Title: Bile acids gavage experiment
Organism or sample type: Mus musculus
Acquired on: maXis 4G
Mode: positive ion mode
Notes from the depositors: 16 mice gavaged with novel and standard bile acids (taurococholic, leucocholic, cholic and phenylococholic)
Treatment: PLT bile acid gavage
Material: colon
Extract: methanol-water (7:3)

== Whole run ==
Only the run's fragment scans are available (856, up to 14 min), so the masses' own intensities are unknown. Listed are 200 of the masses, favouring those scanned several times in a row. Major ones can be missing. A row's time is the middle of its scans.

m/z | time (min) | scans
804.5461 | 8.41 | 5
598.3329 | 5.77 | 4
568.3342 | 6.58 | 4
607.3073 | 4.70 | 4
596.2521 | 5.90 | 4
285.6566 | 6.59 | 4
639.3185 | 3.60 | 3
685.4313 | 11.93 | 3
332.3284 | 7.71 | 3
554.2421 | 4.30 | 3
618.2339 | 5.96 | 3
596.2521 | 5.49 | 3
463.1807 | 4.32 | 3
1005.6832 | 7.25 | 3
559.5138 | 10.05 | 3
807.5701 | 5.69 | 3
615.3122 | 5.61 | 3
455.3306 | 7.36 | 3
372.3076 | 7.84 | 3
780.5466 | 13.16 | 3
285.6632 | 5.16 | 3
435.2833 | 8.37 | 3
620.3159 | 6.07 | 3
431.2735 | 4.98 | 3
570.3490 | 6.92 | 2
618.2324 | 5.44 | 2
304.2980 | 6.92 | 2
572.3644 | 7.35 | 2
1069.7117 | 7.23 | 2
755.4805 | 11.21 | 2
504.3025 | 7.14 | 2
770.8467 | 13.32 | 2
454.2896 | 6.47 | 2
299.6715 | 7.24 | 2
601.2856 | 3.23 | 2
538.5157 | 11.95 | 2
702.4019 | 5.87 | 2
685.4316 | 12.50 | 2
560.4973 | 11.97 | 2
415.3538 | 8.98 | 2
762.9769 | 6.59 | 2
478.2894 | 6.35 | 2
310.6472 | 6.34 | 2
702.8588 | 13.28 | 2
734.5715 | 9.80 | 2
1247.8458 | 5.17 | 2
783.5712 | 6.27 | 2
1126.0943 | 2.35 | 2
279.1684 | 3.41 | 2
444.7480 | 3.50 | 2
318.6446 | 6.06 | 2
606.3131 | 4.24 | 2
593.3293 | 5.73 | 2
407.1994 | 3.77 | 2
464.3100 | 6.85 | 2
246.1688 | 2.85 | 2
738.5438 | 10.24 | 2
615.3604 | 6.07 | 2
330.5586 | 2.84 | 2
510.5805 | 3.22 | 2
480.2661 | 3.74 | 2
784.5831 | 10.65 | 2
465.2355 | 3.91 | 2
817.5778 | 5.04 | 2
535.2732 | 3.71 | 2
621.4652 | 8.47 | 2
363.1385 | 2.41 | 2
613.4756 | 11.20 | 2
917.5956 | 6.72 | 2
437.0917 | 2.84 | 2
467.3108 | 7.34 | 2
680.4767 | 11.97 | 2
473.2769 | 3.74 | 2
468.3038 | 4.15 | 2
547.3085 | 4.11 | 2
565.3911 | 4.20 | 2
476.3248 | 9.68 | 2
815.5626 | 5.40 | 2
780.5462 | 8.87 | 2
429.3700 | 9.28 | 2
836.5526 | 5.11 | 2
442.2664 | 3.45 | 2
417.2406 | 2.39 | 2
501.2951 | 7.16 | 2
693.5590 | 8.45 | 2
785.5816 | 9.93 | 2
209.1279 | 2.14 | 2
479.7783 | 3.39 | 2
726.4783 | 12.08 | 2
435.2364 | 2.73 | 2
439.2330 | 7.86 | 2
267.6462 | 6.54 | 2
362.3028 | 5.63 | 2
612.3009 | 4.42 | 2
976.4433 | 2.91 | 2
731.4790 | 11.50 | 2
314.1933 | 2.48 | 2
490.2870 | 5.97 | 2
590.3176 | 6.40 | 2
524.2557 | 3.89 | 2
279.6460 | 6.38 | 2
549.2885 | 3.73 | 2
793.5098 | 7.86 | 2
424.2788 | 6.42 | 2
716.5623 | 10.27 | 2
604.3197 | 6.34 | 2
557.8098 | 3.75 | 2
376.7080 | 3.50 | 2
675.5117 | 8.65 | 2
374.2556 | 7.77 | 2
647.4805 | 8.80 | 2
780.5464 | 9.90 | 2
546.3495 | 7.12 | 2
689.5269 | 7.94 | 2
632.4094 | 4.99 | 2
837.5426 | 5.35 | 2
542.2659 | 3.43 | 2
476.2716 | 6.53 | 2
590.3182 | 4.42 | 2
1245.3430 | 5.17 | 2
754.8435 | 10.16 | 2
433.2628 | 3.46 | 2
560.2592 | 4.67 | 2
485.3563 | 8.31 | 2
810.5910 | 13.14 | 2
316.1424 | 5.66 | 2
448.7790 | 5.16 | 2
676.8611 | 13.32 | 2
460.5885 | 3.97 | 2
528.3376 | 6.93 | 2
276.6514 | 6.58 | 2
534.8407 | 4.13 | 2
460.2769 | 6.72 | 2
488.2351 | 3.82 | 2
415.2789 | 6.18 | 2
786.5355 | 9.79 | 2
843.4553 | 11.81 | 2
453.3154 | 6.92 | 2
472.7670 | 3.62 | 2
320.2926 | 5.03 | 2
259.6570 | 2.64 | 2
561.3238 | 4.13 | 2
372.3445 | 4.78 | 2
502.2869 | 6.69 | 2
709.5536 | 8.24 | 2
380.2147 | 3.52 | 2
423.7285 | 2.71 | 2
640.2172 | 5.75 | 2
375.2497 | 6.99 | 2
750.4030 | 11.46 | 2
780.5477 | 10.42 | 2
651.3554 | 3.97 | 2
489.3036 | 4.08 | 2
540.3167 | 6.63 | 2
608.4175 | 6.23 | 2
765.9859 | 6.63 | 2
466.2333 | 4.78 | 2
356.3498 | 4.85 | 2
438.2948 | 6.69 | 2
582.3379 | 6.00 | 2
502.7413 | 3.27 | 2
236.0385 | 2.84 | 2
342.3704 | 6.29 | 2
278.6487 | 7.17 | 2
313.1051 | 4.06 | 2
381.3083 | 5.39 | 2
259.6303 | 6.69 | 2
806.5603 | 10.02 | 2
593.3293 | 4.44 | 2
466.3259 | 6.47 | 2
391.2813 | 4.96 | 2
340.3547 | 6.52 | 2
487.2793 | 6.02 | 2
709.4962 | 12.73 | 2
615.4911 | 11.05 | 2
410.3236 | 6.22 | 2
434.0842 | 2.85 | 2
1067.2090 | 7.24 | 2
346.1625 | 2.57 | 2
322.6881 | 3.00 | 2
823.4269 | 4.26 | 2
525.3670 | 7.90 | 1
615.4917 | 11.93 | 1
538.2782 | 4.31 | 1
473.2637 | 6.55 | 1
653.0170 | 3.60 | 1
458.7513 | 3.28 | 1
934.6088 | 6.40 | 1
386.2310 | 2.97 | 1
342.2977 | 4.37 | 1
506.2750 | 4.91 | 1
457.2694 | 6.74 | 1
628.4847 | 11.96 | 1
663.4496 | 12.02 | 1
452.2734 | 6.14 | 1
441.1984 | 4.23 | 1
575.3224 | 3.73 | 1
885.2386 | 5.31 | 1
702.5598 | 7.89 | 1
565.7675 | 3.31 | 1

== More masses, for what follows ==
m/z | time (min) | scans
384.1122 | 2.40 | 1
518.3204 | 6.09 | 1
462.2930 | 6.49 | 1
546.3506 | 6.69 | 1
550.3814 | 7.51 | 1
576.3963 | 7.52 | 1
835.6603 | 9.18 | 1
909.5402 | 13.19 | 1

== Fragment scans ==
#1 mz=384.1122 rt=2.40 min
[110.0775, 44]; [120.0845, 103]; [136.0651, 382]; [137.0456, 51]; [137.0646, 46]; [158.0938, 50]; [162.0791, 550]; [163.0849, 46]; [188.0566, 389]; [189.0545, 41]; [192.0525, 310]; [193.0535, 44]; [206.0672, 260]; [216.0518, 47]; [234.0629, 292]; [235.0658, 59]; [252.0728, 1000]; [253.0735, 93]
C14H17N5O8, [M+H]+: S-N6-succinyladenosine or an isomer (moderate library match). O=C(O)CC(Nc1ncnc2c1ncn2C1OC(CO)C(O)C1O)C(=O)O. Class: Nucleosides, nucleotides, and analogues / Purine nucleosides.
Annotated peaks:
162.0791 = C9H10N2O+•
192.0525 = C7H6N5O2+ loss of C7H12O6
234.0629 = C9H8N5O3+ loss of C5H10O5
252.0728 = C9H10N5O4+ loss of C5H8O4

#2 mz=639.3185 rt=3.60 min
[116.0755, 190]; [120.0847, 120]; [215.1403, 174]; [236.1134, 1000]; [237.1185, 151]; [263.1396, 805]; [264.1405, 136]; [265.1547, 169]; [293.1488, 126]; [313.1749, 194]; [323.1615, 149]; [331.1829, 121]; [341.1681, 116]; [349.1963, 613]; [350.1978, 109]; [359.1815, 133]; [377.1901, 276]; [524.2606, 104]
Likely formula C30H46N4O11 ([M+H]+, ion C30H47N4O11+). Class: Carboxylic acids and derivatives.
Chance of each structure for C30H46N4O11 [M+H]+:
9% CC(C)CC(NC(=O)C(NCC(=O)C(O)C(O)C(O)CO)C(C)O)C(=O)NC(Cc1ccccc1)C(=O)N1CCCC1C(=O)O (in silico)
9% CCC(C)C(NC(=O)C(NCC(=O)C(O)C(O)C(O)CO)C(C)O)C(=O)NC(Cc1ccccc1)C(=O)N1CCCC1C(=O)O (in silico)
82% not listed
Annotated peaks:
215.1403 = C10H19N2O3+
236.1134 = C9H18NO6+
263.1396 = C14H19N2O3+
265.1547 = C14H21N2O3+
323.1615 = C16H23N2O5+
331.1829 = C10H27N4O8+
341.1681 = C11H25N4O8+
349.1963 = C27H25+
359.1815 = C16H27N2O7+
524.2606 = C25H38N3O9+ loss of C5H9NO2

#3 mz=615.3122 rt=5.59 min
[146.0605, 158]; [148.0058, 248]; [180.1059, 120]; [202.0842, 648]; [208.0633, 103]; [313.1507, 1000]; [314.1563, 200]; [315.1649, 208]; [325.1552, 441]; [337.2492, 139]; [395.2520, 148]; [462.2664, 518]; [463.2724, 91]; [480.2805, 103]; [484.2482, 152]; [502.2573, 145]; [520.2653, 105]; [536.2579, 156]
[M+Na]+ of C33H44N4O6; best candidate, uncertain: Urobilinogen, CCC1=C(C)C(Cc2[nH]c(Cc3[nH]c(CC4NC(=O)C(C)=C4CC)c(C)c3CCC(=O)O)c(CCC(=O)O)c2C)NC1=O. Class: Tetrapyrroles and derivatives. This scan alone may not settle the call.
Chance of each structure for C33H44N4O6 [M+Na]+:
68% Urobilinogen, CCC1=C(C)C(Cc2[nH]c(Cc3[nH]c(CC4NC(=O)C(C)=C4CC)c(C)c3CCC(=O)O)c(CCC(=O)O)c2C)NC1=O
7% CCC1=C(C)C(Cc2[nH]c(Cc3[nH]c(CC4NC(=O)C(CC)=C4C)c(C)c3CCC(=O)O)c(CCC(=O)O)c2C)NC1=O
25% not listed
Annotated peaks:
146.0605 = C9H8NO+
202.0842 = C10H13NNaO2+
208.0633 = C13H8N2O+•
313.1507 = C13H21N4O5+
315.1649 = C11H24N4NaO5+
325.1552 = C19H21N2O3+
337.2492 = C19H33N2O3+
395.2520 = C19H36N2NaO5+
462.2664 = C32H34N2O+•
484.2482 = C31H34NO4+
502.2573 = C29H37NNaO5+ loss of C4H7N3O
520.2653 = C27H37N4NaO5+•

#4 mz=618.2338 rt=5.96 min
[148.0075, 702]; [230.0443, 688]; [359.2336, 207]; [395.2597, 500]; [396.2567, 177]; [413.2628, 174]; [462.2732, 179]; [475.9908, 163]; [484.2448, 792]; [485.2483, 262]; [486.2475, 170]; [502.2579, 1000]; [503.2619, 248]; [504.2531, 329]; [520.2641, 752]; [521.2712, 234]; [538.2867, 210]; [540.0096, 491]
Likely formula C26H45NO10S2 ([M+Na]+, ion C26H45NNaO10S2+).

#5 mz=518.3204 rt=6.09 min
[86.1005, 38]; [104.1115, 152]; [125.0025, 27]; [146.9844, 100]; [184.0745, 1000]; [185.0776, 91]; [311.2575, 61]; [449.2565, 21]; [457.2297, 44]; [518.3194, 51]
A weak lead: LPC 18:3, C26H48NO7P, [M+H]+. This scan alone may not settle the call.
Annotated peaks:
146.9844 = C4H4O4P+
184.0745 = C5H15NO4P+
518.3194 = precursor

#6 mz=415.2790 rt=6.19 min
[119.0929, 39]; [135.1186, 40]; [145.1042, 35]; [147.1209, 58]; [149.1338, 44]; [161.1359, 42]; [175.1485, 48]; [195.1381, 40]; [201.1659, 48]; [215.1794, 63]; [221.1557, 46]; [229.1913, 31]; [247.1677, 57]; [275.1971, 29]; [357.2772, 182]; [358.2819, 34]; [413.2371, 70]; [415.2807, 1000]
Likely Deoxycholic acid, CC(CCC(=O)O)C1CCC2C3CCC4CC(O)CCC4(C)C3CC(O)C12C or a close isomer (C24H40O4, [M+Na]+).

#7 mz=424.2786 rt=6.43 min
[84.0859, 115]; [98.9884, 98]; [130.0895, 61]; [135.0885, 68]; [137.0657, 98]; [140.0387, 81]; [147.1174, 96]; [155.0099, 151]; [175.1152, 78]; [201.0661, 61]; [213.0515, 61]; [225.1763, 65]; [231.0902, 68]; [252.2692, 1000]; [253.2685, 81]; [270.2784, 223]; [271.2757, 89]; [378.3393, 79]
A weak lead: LPE O-15:1, C20H42NO6P, [M+H]+. This scan alone may not settle the call.
Annotated peaks:
147.1174 = C11H15+
155.0099 = C3H8O5P+
252.2692 = C17H34N+ loss of C3H9O6P

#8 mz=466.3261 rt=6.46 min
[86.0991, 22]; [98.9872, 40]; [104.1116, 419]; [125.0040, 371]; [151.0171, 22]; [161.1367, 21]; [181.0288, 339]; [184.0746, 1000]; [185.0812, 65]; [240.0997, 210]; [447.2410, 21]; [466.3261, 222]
Probably LPC O-15:1, C23H48NO6P, as [M+H]+. This scan alone may not settle the call.
Annotated peaks:
184.0746 = C5H15NO4P+
240.0997 = C8H19NO5P+
466.3261 = precursor

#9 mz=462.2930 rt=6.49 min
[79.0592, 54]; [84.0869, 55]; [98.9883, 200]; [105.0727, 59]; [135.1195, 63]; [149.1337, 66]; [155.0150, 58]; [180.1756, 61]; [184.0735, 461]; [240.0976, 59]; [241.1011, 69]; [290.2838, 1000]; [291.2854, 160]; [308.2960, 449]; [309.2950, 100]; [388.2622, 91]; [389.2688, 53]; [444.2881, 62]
Probably LPE O-18:3, C23H44NO6P, as [M+H]+.
Annotated peaks:
180.1756 = C12H22N+
184.0735 = C5H15NO4P+
290.2838 = C20H36N+ loss of C3H9O6P
308.2960 = C20H38NO+ loss of C3H7O5P
388.2622 = C20H39NO4P+ loss of C3H6O2
444.2881 = C23H43NO5P+ loss of H2O

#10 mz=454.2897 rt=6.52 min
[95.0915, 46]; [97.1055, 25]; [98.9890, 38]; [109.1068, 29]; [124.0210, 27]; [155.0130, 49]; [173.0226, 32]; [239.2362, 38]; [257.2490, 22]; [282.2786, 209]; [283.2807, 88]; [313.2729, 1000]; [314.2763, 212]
LPE 16:0, C21H44NO7P, [M+H]+; lysophosphatidylethanolamine by its class-specific fragments.

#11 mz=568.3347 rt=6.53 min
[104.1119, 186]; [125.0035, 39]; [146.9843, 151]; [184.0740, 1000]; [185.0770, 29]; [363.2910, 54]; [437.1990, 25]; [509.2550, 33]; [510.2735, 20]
Probably LPC 22:6, C30H50NO7P, as [M+H]+.
Annotated peaks:
146.9843 = C4H4O4P+
184.0740 = C5H15NO4P+
363.2910 = C23H39O3+

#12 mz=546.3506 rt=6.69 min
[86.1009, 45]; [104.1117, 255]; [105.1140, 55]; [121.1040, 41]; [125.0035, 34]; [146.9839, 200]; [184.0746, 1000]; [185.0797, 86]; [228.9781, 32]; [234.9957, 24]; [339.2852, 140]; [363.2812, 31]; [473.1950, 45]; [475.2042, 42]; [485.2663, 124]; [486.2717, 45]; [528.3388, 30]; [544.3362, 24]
A weak lead: LPC 20:3, C28H52NO7P, [M+H]+. Another ion of the same compound would help confirm this.
Annotated peaks:
146.9839 = C4H4O4P+
184.0746 = C5H15NO4P+

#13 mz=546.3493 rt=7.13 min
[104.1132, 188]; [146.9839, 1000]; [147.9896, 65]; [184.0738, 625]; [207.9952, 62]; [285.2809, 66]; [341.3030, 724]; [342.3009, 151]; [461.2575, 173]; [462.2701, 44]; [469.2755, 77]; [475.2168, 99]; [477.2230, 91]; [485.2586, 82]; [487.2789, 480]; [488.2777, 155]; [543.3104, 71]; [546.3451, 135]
Probably LPC 18:0, C26H54NO7P, as [M+Na]+.
Annotated peaks:
146.9839 = C4H4O4P+
342.3009 = C20H40NO3+
487.2789 = C23H45NaO7P+ loss of C3H9N

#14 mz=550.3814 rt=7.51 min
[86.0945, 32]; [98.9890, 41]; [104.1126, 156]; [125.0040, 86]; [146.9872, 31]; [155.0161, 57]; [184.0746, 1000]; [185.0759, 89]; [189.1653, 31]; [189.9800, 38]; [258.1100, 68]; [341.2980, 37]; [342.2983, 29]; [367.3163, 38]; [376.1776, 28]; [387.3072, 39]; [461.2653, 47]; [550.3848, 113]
Probably LPC 20:1, C28H56NO7P, as [M+H]+. This scan alone may not settle the call.
Annotated peaks:
184.0746 = C5H15NO4P+
258.1100 = C8H21NO6P+
550.3848 = precursor

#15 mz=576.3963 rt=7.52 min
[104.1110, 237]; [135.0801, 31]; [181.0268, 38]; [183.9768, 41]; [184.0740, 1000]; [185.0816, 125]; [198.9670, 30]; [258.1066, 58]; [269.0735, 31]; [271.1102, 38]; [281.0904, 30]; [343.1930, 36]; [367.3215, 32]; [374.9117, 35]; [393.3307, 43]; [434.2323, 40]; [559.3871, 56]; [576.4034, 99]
A weak lead: LPC 22:2, C30H58NO7P, [M+H]+.
Annotated peaks:
184.0740 = C5H15NO4P+
185.0816 = C9H13O4+
576.4034 = precursor

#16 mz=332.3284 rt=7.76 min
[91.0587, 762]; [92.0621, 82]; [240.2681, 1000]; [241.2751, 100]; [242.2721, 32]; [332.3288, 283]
Benzyl-dimethyl-tetradecylammonium, CCCCCCCCCCCCCC[N+](C)(C)Cc1ccccc1 or a close isomer (C23H42N, [M]+). Class: Benzene and substituted derivatives.
Annotated peaks:
240.2681 = C16H34N+ loss of C7H8
332.3288 = precursor

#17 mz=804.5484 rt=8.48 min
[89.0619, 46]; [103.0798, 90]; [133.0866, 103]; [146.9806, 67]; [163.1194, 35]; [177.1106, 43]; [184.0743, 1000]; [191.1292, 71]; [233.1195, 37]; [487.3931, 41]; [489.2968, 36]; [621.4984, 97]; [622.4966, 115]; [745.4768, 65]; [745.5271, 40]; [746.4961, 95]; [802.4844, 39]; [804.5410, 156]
Likely formula C46H78NO8P ([M+H]+, ion C46H79NO8P+). Class: Glycerophospholipids.
Annotated peaks:
184.0743 = C5H15NO4P+
622.4966 = C37H69NO4P+ loss of C9H10O4

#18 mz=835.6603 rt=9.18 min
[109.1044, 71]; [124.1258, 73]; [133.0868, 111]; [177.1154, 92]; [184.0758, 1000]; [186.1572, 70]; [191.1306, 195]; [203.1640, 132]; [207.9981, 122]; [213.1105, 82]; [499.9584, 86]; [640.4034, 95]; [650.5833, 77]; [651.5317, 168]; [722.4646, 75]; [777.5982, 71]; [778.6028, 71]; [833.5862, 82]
Probably SM 44:5;O2, C49H91N2O6P, as [M+H]+. This scan alone may not settle the call.
Annotated peaks:
184.0758 = C12H10NO+
203.1640 = C11H23O3+

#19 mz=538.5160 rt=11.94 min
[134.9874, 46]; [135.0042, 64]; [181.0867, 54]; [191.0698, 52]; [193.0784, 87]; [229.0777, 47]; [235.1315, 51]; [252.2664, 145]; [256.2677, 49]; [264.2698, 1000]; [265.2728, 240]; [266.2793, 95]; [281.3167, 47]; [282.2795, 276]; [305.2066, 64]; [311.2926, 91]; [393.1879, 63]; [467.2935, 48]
The fragments point to ceramide: Cer 18:1;O2/16:0, C34H67NO3, [M+H]+.
Annotated peaks:
264.2698 = C18H34N+
282.2795 = C18H36NO+

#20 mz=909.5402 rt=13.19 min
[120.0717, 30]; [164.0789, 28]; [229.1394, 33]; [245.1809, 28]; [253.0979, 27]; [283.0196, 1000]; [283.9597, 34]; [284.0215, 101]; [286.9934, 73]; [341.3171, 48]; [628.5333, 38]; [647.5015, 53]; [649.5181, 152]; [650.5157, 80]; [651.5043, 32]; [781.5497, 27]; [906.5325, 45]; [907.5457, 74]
A weak lead: PI 38:4, C47H83O13P, [M+Na]+.
Annotated peaks:
283.0196 = C6H13NaO9P+
286.9934 = C8H9NaO8P+

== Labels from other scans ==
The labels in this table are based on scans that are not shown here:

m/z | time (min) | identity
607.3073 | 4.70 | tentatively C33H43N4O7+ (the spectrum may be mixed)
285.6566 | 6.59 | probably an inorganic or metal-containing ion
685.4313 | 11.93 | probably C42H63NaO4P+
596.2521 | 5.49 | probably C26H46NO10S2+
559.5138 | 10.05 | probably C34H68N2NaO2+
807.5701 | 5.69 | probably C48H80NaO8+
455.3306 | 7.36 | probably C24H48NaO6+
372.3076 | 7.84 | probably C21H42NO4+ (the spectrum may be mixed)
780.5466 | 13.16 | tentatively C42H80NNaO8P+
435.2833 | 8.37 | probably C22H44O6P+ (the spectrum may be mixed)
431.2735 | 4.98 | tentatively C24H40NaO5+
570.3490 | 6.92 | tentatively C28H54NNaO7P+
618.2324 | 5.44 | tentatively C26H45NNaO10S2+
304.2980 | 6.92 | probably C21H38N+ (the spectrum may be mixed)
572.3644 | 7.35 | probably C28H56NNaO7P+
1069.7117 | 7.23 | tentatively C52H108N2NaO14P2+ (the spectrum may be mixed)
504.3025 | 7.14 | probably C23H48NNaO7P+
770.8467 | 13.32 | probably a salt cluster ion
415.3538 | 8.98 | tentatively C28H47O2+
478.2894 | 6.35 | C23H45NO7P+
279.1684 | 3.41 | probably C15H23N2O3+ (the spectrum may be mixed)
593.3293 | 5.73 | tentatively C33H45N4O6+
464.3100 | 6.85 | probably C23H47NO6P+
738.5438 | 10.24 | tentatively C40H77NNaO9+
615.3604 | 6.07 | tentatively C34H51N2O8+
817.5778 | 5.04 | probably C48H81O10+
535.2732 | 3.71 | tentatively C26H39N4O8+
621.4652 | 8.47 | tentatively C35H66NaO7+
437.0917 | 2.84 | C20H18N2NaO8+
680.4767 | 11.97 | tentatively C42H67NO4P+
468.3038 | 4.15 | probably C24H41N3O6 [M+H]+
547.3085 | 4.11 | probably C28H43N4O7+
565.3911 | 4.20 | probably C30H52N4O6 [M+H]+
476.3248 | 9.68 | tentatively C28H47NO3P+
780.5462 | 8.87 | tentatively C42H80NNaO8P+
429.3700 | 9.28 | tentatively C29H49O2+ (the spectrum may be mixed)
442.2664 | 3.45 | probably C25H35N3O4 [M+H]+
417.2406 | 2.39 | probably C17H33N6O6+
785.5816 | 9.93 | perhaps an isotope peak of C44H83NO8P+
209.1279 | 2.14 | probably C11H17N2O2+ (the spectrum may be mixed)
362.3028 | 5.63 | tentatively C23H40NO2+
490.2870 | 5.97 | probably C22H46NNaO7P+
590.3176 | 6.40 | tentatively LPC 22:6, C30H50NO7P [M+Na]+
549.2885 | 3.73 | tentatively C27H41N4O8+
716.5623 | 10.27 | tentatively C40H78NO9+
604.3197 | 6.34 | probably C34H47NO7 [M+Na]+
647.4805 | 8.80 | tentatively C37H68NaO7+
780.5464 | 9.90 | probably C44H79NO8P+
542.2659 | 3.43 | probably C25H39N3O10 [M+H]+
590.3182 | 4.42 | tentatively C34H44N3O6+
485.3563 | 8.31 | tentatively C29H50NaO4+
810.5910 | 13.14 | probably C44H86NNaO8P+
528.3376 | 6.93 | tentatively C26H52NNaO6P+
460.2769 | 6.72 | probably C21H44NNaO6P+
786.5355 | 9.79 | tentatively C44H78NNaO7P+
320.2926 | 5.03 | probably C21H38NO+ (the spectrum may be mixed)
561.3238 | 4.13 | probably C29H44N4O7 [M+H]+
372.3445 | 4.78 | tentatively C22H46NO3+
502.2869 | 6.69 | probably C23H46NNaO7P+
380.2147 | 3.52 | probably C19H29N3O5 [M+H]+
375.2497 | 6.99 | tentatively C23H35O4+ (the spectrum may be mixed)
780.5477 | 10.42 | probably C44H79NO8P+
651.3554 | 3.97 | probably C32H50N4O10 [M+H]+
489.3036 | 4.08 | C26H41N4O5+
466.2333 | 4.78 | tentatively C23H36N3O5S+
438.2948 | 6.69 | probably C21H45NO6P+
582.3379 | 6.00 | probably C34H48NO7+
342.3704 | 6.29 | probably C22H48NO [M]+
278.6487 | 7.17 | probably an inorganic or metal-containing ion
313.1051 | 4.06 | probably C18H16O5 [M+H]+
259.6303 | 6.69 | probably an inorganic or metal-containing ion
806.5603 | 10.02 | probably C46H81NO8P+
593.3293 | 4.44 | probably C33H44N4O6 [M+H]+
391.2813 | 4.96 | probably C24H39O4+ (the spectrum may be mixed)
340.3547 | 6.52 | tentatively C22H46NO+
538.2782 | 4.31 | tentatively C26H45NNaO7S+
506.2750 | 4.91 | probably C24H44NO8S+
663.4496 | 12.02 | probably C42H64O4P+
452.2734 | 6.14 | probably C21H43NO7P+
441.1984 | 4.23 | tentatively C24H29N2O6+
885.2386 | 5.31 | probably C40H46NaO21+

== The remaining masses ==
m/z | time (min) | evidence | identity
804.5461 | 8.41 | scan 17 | probably C46H78NO8P [M+H]+
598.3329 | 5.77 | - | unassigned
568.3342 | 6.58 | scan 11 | likely LPC 22:6, C30H50NO7P [M+H]+
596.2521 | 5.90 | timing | probably [M+H]+ of the molecule that gives 618.2339 (C26H45NO10S2)
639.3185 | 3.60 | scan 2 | probably C30H46N4O11 [M+H]+
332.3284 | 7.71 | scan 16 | Benzyl-dimethyl-tetradecylammonium or an isomer, C23H42N [M]+, usually a lab contaminant
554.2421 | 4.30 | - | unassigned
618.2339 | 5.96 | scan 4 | probably C26H45NO10S2 [M+Na]+
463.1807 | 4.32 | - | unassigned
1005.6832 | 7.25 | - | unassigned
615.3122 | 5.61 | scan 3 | tentatively Urobilinogen, C33H44N4O6 [M+Na]+
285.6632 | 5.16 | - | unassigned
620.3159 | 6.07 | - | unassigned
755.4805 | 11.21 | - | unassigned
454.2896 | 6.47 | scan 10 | LPE 16:0, C21H44NO7P [M+H]+
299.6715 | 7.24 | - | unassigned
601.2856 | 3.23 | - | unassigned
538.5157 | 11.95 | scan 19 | Cer 18:1;O2/16:0, C34H67NO3 [M+H]+
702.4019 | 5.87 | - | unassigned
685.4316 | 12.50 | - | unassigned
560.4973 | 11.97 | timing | probably [M+Na]+ of the molecule that gives 538.5157 (Cer 18:1;O2/16:0)
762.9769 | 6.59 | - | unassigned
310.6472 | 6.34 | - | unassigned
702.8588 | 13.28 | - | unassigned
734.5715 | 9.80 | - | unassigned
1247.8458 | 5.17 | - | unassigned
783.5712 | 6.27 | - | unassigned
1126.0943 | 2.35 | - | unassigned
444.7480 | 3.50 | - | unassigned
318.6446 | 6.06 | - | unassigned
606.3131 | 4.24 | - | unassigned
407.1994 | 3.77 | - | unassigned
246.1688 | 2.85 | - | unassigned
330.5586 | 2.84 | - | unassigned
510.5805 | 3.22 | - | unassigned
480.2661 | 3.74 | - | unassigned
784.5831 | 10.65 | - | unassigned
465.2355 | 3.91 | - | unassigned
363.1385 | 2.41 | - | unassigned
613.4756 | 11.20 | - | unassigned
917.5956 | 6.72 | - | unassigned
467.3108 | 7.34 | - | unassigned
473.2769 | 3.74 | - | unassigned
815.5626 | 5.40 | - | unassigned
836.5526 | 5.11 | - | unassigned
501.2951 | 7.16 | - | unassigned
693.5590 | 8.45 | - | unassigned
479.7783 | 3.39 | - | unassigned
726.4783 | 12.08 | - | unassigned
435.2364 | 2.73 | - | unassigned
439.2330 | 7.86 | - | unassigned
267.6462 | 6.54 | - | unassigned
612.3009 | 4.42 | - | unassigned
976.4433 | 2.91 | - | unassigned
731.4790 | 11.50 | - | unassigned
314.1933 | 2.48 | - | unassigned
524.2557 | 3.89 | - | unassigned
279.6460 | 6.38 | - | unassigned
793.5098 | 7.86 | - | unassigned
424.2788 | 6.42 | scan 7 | tentatively LPE O-15:1, C20H42NO6P [M+H]+
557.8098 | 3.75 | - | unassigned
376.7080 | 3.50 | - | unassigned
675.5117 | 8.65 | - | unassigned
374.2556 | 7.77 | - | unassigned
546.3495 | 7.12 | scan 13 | likely LPC 18:0, C26H54NO7P [M+Na]+
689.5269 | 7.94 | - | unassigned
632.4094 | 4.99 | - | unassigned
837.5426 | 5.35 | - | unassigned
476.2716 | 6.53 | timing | probably [M+Na]+ of the molecule that gives 454.2896 (LPE 16:0)
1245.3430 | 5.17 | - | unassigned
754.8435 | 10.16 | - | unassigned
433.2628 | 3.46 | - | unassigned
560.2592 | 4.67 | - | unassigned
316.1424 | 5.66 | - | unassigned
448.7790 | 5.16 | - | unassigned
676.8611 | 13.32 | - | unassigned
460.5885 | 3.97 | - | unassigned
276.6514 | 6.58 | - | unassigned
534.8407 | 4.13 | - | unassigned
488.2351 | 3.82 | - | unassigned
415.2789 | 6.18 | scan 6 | likely Deoxycholic acid or an isomer, C24H40O4 [M+Na]+
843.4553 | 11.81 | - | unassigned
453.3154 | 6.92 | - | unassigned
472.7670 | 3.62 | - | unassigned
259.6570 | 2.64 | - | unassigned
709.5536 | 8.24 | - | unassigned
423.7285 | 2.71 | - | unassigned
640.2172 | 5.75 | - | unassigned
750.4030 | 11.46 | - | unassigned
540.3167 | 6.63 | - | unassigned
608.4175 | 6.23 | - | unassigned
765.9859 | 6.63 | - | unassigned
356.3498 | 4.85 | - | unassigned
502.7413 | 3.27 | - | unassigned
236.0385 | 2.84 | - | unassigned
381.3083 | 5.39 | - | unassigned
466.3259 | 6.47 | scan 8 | likely LPC O-15:1, C23H48NO6P [M+H]+
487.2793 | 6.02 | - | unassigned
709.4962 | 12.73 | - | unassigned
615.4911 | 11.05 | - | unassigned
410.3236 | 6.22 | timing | probably [M+NH4]+ of the molecule that gives 415.2789 (likely Deoxycholic acid or an isomer)
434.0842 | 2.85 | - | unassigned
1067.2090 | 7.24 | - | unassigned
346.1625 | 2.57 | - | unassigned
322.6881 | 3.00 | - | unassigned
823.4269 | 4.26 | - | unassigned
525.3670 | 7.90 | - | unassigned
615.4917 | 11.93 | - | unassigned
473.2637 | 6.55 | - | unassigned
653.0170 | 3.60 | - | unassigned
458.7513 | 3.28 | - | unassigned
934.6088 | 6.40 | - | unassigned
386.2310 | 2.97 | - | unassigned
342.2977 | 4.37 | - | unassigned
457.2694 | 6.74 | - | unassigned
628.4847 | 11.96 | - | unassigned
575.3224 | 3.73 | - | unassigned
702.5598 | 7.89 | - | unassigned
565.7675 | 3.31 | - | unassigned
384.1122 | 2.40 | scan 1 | tentatively S-N6-succinyladenosine or an isomer, C14H17N5O8 [M+H]+
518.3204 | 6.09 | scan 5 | tentatively LPC 18:3, C26H48NO7P [M+H]+
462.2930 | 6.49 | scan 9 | likely LPE O-18:3, C23H44NO6P [M+H]+
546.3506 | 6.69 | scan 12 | tentatively LPC 20:3, C28H52NO7P [M+H]+
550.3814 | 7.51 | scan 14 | likely LPC 20:1, C28H56NO7P [M+H]+
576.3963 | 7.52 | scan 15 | tentatively LPC 22:2, C30H58NO7P [M+H]+
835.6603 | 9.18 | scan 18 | likely SM 44:5;O2, C49H91N2O6P [M+H]+
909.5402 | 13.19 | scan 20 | tentatively PI 38:4, C47H83O13P [M+Na]+

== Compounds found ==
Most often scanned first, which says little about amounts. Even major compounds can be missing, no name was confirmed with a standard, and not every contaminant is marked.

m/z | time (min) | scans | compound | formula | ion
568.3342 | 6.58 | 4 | likely LPC 22:6 | C30H50NO7P | [M+H]+
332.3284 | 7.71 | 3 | Benzyl-dimethyl-tetradecylammonium or an isomer, usually a lab contaminant | C23H42N | [M]+
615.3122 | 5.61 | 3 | tentatively Urobilinogen | C33H44N4O6 | [M+Na]+
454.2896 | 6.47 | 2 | LPE 16:0 | C21H44NO7P | [M+H]+
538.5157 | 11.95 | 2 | Cer 18:1;O2/16:0 | C34H67NO3 | [M+H]+
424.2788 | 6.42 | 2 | tentatively LPE O-15:1 | C20H42NO6P | [M+H]+
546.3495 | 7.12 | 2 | likely LPC 18:0 | C26H54NO7P | [M+Na]+
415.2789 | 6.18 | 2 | likely Deoxycholic acid or an isomer | C24H40O4 | [M+Na]+
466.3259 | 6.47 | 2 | likely LPC O-15:1 | C23H48NO6P | [M+H]+
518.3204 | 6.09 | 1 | tentatively LPC 18:3 | C26H48NO7P | [M+H]+
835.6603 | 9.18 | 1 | likely SM 44:5;O2 | C49H91N2O6P | [M+H]+
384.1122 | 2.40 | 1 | tentatively S-N6-succinyladenosine or an isomer | C14H17N5O8 | [M+H]+
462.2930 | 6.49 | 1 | likely LPE O-18:3 | C23H44NO6P | [M+H]+
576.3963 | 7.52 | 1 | tentatively LPC 22:2 | C30H58NO7P | [M+H]+
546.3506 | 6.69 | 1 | tentatively LPC 20:3 | C28H52NO7P | [M+H]+
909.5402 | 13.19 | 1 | tentatively PI 38:4 | C47H83O13P | [M+Na]+
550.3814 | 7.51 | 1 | likely LPC 20:1 | C28H56NO7P | [M+H]+